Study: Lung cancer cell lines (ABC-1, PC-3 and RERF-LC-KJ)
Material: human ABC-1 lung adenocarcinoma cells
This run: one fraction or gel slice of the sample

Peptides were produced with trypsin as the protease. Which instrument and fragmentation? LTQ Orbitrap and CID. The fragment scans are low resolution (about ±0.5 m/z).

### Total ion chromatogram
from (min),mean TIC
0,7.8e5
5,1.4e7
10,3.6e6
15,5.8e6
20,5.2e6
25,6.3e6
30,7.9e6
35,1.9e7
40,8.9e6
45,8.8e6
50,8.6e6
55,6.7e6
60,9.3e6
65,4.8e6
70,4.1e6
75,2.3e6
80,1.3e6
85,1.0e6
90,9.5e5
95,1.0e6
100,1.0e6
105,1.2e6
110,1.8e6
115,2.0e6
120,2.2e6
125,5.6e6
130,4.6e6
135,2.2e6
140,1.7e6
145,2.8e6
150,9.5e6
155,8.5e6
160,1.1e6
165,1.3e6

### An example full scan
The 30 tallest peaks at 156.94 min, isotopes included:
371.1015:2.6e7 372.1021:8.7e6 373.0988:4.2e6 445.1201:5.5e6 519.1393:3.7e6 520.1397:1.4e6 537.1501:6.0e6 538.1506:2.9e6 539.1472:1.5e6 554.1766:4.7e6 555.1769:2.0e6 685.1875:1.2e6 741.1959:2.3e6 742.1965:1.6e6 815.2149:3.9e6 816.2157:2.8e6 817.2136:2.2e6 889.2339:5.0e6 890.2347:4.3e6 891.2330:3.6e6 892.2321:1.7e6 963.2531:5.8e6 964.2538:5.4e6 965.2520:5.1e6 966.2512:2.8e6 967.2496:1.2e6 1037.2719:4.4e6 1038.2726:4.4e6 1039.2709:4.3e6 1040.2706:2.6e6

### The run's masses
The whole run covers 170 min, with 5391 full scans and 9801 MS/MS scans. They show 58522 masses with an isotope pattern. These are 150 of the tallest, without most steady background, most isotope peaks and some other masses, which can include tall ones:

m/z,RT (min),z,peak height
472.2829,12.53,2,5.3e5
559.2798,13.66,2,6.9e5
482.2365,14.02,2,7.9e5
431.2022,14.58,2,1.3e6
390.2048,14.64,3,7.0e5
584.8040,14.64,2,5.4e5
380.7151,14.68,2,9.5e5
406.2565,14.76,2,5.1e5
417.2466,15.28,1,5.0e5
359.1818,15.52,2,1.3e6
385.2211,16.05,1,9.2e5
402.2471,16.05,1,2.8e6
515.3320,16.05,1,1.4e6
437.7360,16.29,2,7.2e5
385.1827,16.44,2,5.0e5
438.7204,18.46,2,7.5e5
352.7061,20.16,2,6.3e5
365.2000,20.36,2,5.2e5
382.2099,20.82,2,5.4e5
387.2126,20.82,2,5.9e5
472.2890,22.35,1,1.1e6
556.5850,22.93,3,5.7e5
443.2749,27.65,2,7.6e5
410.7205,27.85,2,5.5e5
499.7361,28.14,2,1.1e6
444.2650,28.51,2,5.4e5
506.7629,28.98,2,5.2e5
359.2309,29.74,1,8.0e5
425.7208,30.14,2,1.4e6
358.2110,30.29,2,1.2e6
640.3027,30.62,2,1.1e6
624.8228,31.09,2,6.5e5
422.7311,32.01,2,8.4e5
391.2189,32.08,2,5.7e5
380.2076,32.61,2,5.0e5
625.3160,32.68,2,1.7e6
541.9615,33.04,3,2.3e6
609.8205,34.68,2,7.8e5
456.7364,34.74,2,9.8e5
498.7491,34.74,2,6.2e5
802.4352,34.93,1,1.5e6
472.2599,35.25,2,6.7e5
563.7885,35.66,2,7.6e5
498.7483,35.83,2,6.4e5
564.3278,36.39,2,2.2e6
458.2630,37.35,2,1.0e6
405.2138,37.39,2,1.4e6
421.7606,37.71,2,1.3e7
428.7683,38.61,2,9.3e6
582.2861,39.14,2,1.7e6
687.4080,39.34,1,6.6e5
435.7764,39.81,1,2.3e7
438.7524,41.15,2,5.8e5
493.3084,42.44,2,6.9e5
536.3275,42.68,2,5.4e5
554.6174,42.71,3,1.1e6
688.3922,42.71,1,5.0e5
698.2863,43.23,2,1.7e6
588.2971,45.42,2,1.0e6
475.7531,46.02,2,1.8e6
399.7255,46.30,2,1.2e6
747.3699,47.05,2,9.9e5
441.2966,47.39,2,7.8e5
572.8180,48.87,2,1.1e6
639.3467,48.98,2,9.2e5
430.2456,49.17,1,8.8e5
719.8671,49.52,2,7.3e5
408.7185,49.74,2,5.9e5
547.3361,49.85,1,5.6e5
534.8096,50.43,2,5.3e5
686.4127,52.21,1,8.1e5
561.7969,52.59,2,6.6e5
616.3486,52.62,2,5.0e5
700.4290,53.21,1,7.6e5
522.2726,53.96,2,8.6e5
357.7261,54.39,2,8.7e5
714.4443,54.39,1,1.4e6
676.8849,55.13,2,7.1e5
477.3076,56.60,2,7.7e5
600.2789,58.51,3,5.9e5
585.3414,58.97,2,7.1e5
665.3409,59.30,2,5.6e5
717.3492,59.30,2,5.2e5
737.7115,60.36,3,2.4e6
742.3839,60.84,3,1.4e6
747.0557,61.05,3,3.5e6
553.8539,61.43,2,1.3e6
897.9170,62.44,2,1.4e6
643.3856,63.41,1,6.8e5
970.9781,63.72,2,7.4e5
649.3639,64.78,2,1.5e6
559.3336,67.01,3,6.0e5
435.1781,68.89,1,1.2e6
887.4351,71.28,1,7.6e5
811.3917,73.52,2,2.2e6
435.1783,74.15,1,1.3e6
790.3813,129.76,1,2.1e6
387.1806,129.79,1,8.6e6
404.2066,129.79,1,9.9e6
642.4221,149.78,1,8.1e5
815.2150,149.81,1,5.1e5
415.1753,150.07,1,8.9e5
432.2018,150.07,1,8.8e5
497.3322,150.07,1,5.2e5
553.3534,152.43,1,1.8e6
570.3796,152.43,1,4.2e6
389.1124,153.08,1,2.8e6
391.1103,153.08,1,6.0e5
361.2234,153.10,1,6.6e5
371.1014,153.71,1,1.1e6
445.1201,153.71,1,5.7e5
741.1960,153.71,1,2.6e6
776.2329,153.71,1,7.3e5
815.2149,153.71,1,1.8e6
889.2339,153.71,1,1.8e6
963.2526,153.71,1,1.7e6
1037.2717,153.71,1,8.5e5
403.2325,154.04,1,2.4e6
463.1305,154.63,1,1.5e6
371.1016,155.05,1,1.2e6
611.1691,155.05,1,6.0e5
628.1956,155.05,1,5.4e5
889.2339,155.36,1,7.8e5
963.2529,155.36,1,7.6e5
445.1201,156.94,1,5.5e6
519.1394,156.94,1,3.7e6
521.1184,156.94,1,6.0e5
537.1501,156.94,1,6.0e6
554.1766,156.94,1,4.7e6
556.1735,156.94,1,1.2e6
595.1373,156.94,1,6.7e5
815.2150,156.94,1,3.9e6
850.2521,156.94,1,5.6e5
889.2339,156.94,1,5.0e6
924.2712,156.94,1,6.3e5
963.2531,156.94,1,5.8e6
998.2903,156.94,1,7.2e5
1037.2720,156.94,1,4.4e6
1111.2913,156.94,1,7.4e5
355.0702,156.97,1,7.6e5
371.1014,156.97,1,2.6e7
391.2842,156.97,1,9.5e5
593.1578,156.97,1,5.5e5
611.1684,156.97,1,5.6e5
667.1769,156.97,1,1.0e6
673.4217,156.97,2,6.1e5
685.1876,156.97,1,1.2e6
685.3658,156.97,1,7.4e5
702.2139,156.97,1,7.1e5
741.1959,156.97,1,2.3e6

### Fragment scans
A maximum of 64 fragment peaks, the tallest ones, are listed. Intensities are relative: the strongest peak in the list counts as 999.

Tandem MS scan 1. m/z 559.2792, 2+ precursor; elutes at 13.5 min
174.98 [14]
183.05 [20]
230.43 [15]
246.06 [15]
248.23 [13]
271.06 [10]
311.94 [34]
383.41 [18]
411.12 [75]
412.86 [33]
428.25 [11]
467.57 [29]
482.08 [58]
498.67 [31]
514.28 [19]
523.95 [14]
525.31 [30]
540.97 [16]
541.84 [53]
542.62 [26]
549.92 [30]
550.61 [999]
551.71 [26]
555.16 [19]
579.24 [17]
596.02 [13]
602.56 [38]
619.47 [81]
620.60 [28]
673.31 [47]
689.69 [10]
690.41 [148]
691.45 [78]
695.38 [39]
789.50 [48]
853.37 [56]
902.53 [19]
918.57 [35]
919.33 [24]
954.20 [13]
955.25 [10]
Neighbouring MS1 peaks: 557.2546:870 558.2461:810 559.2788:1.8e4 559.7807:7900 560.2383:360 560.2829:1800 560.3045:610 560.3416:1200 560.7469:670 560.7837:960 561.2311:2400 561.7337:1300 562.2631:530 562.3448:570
Assignment: QAEVANQETK
Assignment confidence: 99%
Source protein: Non-histone chromosomal protein HMG-14 (HMGN1, P05114)
Annotation:
  550.61 parent-H2O++
  690.41 y6+
  619.47 y5+
  691.45 y6+ iso1
  411.12 b4-NH3+
  853.37 b8-NH3+
  789.50 y7+
  673.31 y6-NH3+
  918.57 y8+
  620.60 y5+ iso1

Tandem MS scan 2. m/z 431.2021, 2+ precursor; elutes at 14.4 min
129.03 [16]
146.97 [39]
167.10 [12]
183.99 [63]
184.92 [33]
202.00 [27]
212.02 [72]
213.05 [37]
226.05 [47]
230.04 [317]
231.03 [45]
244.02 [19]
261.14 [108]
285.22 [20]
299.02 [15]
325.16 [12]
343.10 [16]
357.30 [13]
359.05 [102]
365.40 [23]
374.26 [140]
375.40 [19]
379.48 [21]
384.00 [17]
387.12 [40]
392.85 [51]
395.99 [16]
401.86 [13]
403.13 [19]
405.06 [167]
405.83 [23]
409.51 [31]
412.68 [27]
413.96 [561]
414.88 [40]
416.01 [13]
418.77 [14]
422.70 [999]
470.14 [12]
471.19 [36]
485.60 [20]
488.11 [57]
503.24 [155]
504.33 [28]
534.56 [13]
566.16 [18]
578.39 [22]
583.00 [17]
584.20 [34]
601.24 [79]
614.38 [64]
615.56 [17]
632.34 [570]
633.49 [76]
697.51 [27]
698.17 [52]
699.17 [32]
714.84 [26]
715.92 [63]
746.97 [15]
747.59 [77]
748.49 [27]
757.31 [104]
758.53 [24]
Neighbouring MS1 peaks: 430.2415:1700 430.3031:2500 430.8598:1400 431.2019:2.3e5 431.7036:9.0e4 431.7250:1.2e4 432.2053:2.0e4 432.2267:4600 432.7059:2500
Assignment: NDEELNK
Assignment confidence: 99%
Source protein: Histone H2A type 1-A (H2AC1, Q96QV6) (or a close relative)
Annotation:
  632.34 y5+
  230.04 b2+
  503.24 y4+
  374.26 y3+
  261.14 y2+
  359.05 b3+
  601.24 b5+
  633.49 y5+ iso1
  212.02 b2-H2O+
  614.38 y5-H2O+
  488.11 b4+
  698.17 b6-NH3+
  146.97 y1+
  471.19 b4-NH3+
  584.20 b5-NH3+
  504.33 y4+ iso1
  202.00 a2+
  375.40 y3+ iso1
  615.56 y5-H2O+ iso1

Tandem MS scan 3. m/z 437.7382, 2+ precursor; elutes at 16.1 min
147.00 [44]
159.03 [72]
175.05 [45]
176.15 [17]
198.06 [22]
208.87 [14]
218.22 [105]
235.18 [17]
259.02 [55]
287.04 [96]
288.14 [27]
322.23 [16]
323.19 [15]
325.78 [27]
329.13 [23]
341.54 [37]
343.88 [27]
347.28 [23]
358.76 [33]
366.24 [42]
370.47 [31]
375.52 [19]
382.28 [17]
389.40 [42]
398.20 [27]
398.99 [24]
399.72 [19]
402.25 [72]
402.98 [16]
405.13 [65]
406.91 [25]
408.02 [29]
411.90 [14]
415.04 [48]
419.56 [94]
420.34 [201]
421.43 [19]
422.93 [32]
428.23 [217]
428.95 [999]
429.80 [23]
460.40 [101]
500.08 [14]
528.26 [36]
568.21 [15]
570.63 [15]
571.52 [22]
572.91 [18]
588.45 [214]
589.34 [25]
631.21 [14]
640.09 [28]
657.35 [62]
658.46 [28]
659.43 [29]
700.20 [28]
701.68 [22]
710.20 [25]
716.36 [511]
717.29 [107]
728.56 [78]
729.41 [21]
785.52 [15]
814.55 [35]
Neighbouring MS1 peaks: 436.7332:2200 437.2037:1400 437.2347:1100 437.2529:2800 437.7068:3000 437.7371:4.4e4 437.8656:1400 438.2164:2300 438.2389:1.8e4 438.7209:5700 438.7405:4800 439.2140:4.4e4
Assignment: ASGAQLEAK
Assignment confidence: 99%
Source protein: Voltage-gated monoatomic cation channel TMEM109 (TMEM109, Q9BVC6)
Annotation:
  428.95 parent-H2O++
  716.36 y7+
  588.45 y5+
  717.29 y7+ iso1
  218.22 y2+
  460.40 y4+
  287.04 b4+
  159.03 b2+
  657.35 b7+
  415.04 b5+
  147.00 y1+
  528.26 b6+
  659.43 y6+
  658.46 b7+ iso1
  398.20 b5-NH3+
  589.34 y5+ iso1
  329.13 y3-H2O+
  347.28 y3+
  198.06 b3-H2O+

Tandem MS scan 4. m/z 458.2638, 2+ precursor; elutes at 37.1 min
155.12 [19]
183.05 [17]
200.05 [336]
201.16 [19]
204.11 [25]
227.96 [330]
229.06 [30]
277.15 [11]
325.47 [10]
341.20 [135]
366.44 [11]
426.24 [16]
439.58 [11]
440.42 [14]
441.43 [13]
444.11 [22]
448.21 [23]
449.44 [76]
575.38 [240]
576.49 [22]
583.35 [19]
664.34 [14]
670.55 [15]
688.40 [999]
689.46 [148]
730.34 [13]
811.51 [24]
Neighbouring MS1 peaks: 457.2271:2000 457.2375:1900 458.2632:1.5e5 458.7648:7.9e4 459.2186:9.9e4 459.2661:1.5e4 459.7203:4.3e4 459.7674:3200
Assignment: NIILEEGK
Assignment confidence: 98%
Source protein: Cofilin-1 (CFL1, P23528)
Annotation:
  688.40 y6+
  200.05 a2+
  227.96 b2+
  575.38 y5+
  689.46 y6+ iso1
  341.20 b3+
  449.44 parent-H2O++
  204.11 y2+
  576.49 y5+ iso1
  444.11 y4-H2O+
  583.35 b5+

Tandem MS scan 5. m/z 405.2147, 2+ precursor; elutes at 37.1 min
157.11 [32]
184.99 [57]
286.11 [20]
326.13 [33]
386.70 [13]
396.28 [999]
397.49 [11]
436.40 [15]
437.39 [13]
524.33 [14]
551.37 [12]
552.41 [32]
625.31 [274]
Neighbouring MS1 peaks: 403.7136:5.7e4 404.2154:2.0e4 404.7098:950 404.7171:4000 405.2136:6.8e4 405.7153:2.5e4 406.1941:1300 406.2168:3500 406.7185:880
Assignment: ALTDSFR
Assignment confidence: 85%
Source protein: Sorcin (SRI, P30626)
Annotation:
  396.28 parent-H2O++
  625.31 y5+
  184.99 b2+
  286.11 b3+

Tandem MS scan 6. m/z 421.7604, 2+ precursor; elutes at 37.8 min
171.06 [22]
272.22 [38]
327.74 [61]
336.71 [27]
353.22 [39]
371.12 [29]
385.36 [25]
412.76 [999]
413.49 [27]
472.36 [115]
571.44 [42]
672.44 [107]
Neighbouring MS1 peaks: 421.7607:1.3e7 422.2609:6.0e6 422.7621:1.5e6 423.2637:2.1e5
Assignment: VATVSLPR
Assignment confidence: 99%
Source protein: Trypsin (P00761, Sus scrofa), a common contaminant
Annotation:
  412.76 parent-H2O++
  472.36 y4+
  672.44 y6+
  327.74 y6-H2O++
  353.22 b4-H2O+
  336.71 y6++
  385.36 y3+
  171.06 b2+

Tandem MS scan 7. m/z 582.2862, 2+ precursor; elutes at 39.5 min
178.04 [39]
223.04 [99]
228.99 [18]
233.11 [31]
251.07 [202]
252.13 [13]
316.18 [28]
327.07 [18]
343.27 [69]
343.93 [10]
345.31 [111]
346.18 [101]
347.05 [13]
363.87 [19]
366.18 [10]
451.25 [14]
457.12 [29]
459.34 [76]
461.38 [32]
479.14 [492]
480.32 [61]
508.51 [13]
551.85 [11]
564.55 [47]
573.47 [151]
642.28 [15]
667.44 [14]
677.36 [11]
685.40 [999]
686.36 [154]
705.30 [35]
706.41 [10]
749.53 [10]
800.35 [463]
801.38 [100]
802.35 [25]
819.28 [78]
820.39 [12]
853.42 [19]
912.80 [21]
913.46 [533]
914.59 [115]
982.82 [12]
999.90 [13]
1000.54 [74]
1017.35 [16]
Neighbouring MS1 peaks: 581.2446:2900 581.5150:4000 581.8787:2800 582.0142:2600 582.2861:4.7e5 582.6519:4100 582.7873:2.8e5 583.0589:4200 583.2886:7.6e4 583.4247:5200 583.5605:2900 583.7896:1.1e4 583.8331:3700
Assignment: YSLDPENPTK
Assignment confidence: 99%
Source protein: Large ribosomal subunit protein uL22 (RPL17, P18621)
Annotation:
  685.40 y6+
  913.46 y8+
  479.14 b4+
  800.35 y7+
  251.07 b2+
  686.36 y6+ iso1
  573.47 parent-H2O++
  914.59 y8+ iso1
  345.31 y3+
  223.04 a2+
  819.28 b7+
  459.34 y4+
  1000.54 y9+
  343.27 y6++
  480.32 b4+ iso1
  705.30 b6+
  461.38 b4-H2O+
  233.11 b2-H2O+
  457.12 y8++
  820.39 b7+ iso1
  706.41 b6+ iso1

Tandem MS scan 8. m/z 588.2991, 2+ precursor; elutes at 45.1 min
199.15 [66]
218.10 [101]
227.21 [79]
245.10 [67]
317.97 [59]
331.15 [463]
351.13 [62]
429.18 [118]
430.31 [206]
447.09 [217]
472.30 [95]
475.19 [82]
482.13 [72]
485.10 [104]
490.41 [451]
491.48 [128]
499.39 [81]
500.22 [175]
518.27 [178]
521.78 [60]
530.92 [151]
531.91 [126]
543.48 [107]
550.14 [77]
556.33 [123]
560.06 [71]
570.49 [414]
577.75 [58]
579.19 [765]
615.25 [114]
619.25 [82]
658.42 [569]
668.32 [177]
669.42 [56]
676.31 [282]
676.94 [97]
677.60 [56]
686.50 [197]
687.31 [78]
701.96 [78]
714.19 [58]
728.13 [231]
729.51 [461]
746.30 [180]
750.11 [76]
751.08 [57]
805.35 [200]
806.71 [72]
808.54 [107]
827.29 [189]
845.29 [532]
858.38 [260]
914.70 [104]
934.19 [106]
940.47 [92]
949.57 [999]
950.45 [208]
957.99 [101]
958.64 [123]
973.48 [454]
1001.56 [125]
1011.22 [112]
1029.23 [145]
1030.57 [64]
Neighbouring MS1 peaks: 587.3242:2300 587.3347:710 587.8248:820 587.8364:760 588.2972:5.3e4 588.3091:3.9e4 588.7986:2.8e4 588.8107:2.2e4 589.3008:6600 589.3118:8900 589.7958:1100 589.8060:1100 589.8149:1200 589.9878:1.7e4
Assignment: DSDEADLVLAK
Assignment confidence: 99%
Source protein: Chromobox protein homolog 3 (CBX3, Q13185)
Annotation:
  579.19 parent-H2O++
  658.42 y6+
  845.29 b8+
  331.15 y3+
  729.51 y7+
  973.48 y9+
  858.38 y8+
  447.09 b4+
  430.31 y4+
  827.29 b8-H2O+
  746.30 b7+
  518.27 b5+
  500.22 b5-H2O+
  530.92 y10++
  429.18 b4-H2O+
  543.48 y5+
  218.10 y2+
  940.47 b9-H2O+
  521.78 y10-H2O++
  317.97 b3+

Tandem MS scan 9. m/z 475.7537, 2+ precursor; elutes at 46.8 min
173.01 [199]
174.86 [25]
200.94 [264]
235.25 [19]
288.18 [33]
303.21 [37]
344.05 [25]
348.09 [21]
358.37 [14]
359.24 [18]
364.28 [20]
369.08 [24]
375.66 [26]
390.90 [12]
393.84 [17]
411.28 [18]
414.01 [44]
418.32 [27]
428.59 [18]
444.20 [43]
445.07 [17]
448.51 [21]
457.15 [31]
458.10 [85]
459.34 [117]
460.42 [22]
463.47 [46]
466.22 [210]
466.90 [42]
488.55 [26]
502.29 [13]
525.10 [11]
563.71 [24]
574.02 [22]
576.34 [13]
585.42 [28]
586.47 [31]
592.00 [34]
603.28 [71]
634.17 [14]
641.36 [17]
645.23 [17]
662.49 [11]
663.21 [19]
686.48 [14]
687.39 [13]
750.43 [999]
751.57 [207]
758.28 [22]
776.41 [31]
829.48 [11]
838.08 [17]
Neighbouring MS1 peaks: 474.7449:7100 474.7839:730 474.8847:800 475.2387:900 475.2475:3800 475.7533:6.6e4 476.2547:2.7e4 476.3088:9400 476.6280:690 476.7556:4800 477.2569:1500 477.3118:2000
Assignment: TVFDEAIR
Assignment confidence: 99%
Source protein: Ras-related C3 botulinum toxin substrate 1 (RAC1, P63000) (or a close relative)
Annotation:
  750.43 y6+
  200.94 b2+
  751.57 y6+ iso1
  173.01 a2+
  603.28 y5+
  466.90 parent-H2O++
  288.18 y2+
  776.41 b7+
  585.42 y5-H2O+
  375.66 y6++
  758.28 b7-H2O+
  348.09 b3+

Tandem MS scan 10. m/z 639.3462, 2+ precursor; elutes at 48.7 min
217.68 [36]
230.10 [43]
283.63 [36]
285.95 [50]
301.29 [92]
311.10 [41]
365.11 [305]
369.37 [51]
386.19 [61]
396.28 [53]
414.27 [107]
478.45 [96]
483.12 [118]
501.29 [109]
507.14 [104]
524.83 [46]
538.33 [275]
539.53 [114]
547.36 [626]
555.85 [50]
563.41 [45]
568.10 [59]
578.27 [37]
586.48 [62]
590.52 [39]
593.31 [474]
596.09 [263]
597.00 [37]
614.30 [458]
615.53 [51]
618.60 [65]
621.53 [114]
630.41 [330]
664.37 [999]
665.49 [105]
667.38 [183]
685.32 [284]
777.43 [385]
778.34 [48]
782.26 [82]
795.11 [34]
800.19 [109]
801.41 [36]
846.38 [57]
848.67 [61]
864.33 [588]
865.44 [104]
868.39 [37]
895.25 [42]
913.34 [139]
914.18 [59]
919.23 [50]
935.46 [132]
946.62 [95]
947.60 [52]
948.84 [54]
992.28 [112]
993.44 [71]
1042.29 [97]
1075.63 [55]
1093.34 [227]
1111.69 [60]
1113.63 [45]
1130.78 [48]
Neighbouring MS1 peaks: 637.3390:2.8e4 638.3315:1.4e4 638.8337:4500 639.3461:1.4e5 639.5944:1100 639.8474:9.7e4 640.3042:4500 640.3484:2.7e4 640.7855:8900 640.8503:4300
Assignment: AITGASLADIM(ox)AK
Assignment confidence: 99%
Source protein: Large ribosomal subunit protein eL24 (RPL24, P83731)
Annotation:
  664.37 y6+
  547.36 y11++
  864.33 y8+
  593.31 y5+
  614.30 b7+
  777.43 y7+
  630.41 parent-H2O++
  365.11 y3+
  685.32 b8+
  538.33 y11-H2O++
  1093.34 y11+
  667.38 b8-H2O+
  913.34 b10+
  935.46 y9+
  483.12 b6-H2O+
  992.28 y10+
  501.29 b6+
  800.19 b9+
  414.27 b5+
  665.49 y6+ iso1
  865.44 y8+ iso1
  478.45 y4+
  782.26 b9-H2O+
  993.44 y10+ iso1
  386.19 a5+
  914.18 b10+ iso1
  846.38 y8-H2O+
  1075.63 y11-H2O+
  396.28 b5-H2O+
  285.95 b3+
  778.34 y7+ iso1
  1113.63 b12-H2O+

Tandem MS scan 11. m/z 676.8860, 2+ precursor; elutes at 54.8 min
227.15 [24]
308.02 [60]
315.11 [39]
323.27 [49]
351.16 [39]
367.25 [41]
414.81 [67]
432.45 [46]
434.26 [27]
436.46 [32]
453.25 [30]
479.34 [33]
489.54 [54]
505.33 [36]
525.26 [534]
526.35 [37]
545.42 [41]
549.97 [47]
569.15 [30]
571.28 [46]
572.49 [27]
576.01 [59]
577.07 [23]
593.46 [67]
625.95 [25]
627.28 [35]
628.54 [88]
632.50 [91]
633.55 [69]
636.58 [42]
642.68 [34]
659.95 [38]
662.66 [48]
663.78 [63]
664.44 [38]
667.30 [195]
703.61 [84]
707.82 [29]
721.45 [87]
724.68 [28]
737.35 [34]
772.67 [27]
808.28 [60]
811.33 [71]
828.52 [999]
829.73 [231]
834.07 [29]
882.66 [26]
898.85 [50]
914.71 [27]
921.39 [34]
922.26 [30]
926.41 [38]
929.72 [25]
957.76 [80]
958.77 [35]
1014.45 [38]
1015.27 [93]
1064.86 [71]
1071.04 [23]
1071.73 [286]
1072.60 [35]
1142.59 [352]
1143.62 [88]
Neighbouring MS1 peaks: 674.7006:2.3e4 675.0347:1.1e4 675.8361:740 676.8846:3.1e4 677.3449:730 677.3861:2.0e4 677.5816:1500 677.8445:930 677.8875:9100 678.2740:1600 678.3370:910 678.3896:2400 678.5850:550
Assignment: PLAGGEPVSLGSLR
Assignment confidence: 99%
Source protein: Glutathione peroxidase 1 (GPX1, P07203)
Annotation:
  828.52 y8+
  525.26 b6+
  1142.59 y12+
  1071.73 y11+
  632.50 y6+
  1143.62 y12+ iso1
  628.54 y13++
  721.45 b8+
  703.61 b8-H2O+
  957.76 y9+
  432.45 y4+
  545.42 y5+
  1014.45 y10+
  526.35 b6+ iso1
  1072.60 y11+ iso1
  958.77 y9+ iso1

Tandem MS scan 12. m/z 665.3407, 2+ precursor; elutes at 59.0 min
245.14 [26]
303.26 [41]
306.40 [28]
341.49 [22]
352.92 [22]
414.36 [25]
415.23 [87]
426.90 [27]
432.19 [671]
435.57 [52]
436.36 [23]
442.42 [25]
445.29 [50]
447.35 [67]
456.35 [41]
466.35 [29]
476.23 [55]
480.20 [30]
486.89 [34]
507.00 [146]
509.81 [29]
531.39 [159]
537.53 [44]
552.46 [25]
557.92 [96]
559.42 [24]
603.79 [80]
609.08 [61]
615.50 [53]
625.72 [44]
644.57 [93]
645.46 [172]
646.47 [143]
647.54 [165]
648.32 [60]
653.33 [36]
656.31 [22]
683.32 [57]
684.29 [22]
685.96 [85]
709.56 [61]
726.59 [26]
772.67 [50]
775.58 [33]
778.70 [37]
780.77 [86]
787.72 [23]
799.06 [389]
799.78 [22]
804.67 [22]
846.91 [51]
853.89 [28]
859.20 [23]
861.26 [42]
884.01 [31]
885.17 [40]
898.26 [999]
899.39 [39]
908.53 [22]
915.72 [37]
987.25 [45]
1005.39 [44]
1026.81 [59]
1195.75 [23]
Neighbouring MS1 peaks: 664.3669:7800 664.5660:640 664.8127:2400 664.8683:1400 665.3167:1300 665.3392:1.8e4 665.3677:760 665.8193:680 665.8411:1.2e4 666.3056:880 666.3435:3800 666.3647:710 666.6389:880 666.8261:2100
Assignment: (ac)-ADSELQLVEQR
Assignment confidence: 99%
Source protein: Adenine phosphoribosyltransferase (APRT, P07741)
Annotation:
  898.26 b8+
  432.19 y3+
  799.06 b7+
  531.39 y4+
  557.92 b5+
  644.57 y5+
  415.23 y3-NH3+
  685.96 b6+
  303.26 y2+
  899.39 b8+ iso1
  426.90 b4-H2O+

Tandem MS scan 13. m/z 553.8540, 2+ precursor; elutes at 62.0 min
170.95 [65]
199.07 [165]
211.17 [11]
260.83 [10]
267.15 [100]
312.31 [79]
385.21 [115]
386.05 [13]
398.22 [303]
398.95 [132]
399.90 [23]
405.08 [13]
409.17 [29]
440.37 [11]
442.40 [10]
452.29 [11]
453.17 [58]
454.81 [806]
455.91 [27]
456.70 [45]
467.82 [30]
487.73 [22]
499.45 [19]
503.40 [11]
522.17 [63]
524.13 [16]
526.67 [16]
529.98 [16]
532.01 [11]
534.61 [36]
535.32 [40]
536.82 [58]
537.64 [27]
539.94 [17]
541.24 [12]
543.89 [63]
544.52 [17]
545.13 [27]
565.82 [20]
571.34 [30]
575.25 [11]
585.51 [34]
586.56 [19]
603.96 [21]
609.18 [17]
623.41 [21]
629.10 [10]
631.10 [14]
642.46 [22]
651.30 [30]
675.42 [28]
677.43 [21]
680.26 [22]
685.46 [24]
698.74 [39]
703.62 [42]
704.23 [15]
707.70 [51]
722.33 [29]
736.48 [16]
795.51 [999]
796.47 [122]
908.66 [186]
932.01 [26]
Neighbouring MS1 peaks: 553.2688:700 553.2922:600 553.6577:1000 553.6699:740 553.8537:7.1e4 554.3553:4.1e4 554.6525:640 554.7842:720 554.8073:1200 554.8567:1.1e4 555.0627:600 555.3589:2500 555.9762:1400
Assignment: VVLPIEAPIR
Assignment confidence: 99%
Source protein: Cytochrome c oxidase subunit 2 (MT-CO2, P00403)
Annotation:
  795.51 y7+
  454.81 y8++
  398.22 y7++
  908.66 y8+
  199.07 b2+
  796.47 y7+ iso1
  385.21 y3+
  312.31 b3+
  585.51 y5+
  651.30 b6+
  722.33 b7+
  409.17 b4+
  386.05 y3+ iso1

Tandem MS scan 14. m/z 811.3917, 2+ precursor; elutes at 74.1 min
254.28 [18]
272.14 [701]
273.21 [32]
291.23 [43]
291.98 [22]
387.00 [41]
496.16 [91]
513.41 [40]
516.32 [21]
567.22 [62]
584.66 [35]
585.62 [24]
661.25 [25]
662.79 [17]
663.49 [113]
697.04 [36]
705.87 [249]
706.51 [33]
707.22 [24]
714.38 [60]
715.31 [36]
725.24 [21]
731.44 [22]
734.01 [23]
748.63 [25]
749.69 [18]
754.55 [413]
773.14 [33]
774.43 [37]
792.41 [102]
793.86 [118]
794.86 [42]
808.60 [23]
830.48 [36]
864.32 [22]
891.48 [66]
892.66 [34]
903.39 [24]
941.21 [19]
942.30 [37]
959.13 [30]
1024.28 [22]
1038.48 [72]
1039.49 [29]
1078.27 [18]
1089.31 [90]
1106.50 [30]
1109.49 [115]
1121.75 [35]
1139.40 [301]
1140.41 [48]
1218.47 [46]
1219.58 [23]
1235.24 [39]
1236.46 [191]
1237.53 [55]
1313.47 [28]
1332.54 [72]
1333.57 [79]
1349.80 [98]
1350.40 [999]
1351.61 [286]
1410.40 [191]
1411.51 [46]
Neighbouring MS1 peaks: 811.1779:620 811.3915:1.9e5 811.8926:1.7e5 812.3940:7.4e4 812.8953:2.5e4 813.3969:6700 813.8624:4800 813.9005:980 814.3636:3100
Assignment: NPPGFAFVEFEDPR
Assignment confidence: 99%
Source protein: Serine/arginine-rich splicing factor 3 (SRSF3, P84103) (or a close relative)
Annotation:
  1350.40 b12+
  272.14 y2+
  754.55 y13++
  705.87 y12++
  1410.40 y12+
  1109.49 y9+
  663.49 y5+
  792.41 y6+
  496.16 b5-NH3+
  1089.31 b10-NH3+
  1333.57 b12-NH3+
  1038.48 y8+
  1332.54 b12-H2O+
  891.48 y7+
  567.22 b6-NH3+
  714.38 b7-NH3+
  1218.47 b11-NH3+
  1411.51 y12+ iso1
  291.23 b3-H2O+
  387.00 y3+
  513.41 b5+
  942.30 b9-NH3+
  774.43 y6-H2O+
  830.48 b8+
  715.31 b7-NH3+ iso1
  892.66 y7+ iso1
  1106.50 b10+
  1039.49 y8+ iso1
  1313.47 y11+
  1219.58 b11-NH3+ iso1
  731.44 b7+
  291.98 b3-NH3+
  516.32 y4+
  254.28 y2-H2O+

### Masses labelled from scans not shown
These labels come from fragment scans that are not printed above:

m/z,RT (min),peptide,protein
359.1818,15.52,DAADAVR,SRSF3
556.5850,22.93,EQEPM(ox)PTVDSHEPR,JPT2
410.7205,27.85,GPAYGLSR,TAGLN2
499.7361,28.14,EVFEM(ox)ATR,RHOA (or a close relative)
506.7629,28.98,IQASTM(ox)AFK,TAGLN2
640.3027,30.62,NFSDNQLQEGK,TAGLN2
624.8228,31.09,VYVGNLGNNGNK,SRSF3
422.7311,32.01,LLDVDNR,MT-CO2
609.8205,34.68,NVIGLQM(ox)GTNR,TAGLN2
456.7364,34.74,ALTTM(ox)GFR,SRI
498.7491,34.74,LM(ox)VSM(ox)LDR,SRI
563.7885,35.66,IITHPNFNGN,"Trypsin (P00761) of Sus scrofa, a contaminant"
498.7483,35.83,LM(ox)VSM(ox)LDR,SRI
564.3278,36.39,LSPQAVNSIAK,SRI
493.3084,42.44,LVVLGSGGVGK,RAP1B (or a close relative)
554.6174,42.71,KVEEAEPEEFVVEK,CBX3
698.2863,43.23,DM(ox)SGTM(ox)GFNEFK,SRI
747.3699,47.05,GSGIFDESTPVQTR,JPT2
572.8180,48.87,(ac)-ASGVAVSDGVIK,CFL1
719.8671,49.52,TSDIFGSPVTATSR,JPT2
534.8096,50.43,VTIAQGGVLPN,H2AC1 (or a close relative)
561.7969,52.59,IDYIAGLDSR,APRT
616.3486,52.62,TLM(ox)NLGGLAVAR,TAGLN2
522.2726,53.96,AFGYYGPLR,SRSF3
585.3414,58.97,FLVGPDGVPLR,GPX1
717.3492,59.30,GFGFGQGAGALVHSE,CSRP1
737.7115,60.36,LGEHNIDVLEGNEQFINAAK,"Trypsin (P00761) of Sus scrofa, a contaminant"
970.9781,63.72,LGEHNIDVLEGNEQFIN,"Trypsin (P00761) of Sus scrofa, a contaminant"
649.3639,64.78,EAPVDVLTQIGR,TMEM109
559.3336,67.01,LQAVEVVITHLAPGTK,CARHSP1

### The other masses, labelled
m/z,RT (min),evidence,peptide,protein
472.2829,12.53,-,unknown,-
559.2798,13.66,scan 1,QAEVANQETK,HMGN1
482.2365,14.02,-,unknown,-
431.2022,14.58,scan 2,NDEELNK,H2AC1 (or a close relative)
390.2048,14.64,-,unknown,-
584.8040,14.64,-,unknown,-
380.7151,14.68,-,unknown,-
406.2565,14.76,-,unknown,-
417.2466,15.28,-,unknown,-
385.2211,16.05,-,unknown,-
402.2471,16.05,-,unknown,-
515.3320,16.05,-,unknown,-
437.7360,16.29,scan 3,ASGAQLEAK,TMEM109
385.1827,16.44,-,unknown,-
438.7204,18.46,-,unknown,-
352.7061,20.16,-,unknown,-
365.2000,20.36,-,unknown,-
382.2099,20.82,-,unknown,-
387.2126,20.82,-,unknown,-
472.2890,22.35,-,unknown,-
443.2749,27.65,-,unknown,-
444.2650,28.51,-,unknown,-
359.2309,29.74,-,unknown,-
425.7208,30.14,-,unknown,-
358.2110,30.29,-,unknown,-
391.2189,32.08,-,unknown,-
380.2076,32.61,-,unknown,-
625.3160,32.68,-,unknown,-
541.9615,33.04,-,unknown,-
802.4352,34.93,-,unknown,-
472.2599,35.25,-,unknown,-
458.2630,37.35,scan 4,NIILEEGK,CFL1
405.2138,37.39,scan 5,ALTDSFR,SRI
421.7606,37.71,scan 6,VATVSLPR,"Trypsin (P00761) of Sus scrofa, a contaminant"
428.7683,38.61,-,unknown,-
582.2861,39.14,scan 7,YSLDPENPTK,RPL17
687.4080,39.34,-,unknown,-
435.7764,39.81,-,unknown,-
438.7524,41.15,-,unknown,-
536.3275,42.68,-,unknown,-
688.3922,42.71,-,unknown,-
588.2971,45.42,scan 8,DSDEADLVLAK,CBX3
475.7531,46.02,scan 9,TVFDEAIR,RAC1 (or a close relative)
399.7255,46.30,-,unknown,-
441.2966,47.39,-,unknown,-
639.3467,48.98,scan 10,AITGASLADIM(ox)AK,RPL24
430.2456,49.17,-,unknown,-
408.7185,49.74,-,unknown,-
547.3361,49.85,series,"probably an ethoxylated polymer, in a series 44.026 Da apart in neutral mass",-
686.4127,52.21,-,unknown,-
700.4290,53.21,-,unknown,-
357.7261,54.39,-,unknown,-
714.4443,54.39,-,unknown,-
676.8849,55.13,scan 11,PLAGGEPVSLGSLR,GPX1
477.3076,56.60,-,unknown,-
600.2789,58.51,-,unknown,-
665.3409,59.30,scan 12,(ac)-ADSELQLVEQR,APRT
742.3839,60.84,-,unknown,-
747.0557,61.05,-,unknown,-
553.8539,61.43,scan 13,VVLPIEAPIR,MT-CO2
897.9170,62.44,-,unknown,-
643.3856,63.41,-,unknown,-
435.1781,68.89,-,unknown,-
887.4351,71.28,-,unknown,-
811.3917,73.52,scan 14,NPPGFAFVEFEDPR,SRSF3 (or a close relative)
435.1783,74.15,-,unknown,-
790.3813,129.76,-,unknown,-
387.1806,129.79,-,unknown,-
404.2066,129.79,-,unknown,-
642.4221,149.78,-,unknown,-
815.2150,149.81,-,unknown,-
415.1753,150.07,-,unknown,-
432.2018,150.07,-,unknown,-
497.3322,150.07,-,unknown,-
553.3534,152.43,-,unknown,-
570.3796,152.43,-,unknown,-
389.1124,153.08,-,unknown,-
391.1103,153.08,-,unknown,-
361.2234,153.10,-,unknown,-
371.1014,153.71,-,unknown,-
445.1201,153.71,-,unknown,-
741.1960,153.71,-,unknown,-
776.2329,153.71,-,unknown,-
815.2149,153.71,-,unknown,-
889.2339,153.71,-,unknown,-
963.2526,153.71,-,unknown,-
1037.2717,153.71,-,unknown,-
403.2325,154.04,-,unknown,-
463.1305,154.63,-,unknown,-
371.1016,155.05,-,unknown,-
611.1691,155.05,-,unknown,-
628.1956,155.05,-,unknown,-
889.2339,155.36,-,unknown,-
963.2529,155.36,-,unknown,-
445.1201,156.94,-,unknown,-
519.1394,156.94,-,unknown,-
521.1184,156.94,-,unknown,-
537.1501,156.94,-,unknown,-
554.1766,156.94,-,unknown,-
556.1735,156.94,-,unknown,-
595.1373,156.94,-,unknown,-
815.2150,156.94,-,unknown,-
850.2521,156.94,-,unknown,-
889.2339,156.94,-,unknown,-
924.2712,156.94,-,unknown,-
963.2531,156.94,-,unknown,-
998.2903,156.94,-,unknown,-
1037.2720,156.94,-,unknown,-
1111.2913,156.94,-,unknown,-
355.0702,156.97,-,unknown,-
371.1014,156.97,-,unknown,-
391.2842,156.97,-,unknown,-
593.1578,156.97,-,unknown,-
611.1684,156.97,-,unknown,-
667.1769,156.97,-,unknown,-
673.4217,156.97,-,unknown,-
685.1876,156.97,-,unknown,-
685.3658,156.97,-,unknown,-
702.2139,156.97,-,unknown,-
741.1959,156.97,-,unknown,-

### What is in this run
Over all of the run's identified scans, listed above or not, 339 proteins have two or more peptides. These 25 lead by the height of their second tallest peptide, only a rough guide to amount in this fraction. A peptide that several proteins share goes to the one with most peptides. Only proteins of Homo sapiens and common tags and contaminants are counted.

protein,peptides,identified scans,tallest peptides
"Trypsin (P00761, Sus scrofa), a common contaminant",10,64,1.3e7 2.4e6 1.9e6
"Sorcin (SRI, P30626)",7,21,2.2e6 1.8e6 1.7e6
"Histone H2A type 1-A (H2AC1, Q96QV6) (or a close relative)",6,15,3.2e6 1.8e6 1.3e6
"Large ribosomal subunit protein uL22 (RPL17, P18621)",7,20,1.7e6 1.6e6 4.2e5
"Serine/arginine-rich splicing factor 3 (SRSF3, P84103)",7,27,2.2e6 1.3e6 8.8e5
"Cofilin-1 (CFL1, P23528)",9,16,1.7e6 1.1e6 1.0e6
"Chromobox protein homolog 3 (CBX3, Q13185)",7,20,1.1e6 1.0e6 7.9e5
"Cytochrome c oxidase subunit 2 (MT-CO2, P00403)",8,14,1.3e6 8.4e5 3.8e5
"Transgelin-2 (TAGLN2, P37802)",9,28,1.1e6 7.8e5 5.5e5
"Jupiter microtubule associated homolog 2 (JPT2, Q9H910)",12,26,9.9e5 7.3e5 5.7e5
"Ubiquitin-ribosomal protein eL40 fusion protein (UBA52, P62987) (or a close relative)",4,10,1.5e6 7.2e5 2.3e5
"Voltage-gated monoatomic cation channel TMEM109 (TMEM109, Q9BVC6)",4,8,1.5e6 7.2e5 2.8e5
"Glutathione peroxidase 1 (GPX1, P07203)",6,12,7.1e5 7.1e5 6.4e5
"Non-histone chromosomal protein HMG-14 (HMGN1, P05114)",4,12,7.2e5 6.9e5 4.9e5
"Ras-related C3 botulinum toxin substrate 1 (RAC1, P63000)",7,13,1.8e6 6.2e5 9.7e4
"Adenine phosphoribosyltransferase (APRT, P07741)",6,6,6.6e5 5.6e5 3.6e5
"Ras-related protein Rap-1b (RAP1B, P61224) (or a close relative)",6,9,6.9e5 5.3e5 2.0e5
"Histone H3.3 (H3-3A, P84243) (or a close relative)",2,4,1.9e6 4.9e5
"Calcium-regulated heat-stable protein 1 (CARHSP1, Q9Y2V2)",7,14,6.0e5 4.5e5 3.0e5
"ADP-ribosylation factor 4 (ARF4, P18085)",6,10,7.3e5 4.4e5 3.6e5
"Transforming protein RhoA (RHOA, P61586)",7,11,1.1e6 4.3e5 1.2e5
"Phosphatidylethanolamine-binding protein 1 (PEBP1, P30086)",6,10,4.3e5 4.2e5 3.0e5
"Cysteine and glycine-rich protein 1 (CSRP1, P21291)",6,8,5.2e5 4.1e5 3.3e5
"Large ribosomal subunit protein eL24 (RPL24, P83731)",6,13,9.2e5 3.9e5 2.5e5
"NADH dehydrogenase [ubiquinone] 1 beta subcomplex subunit 10 (NDUFB10, O96000)",6,9,5.5e5 3.9e5 3.6e5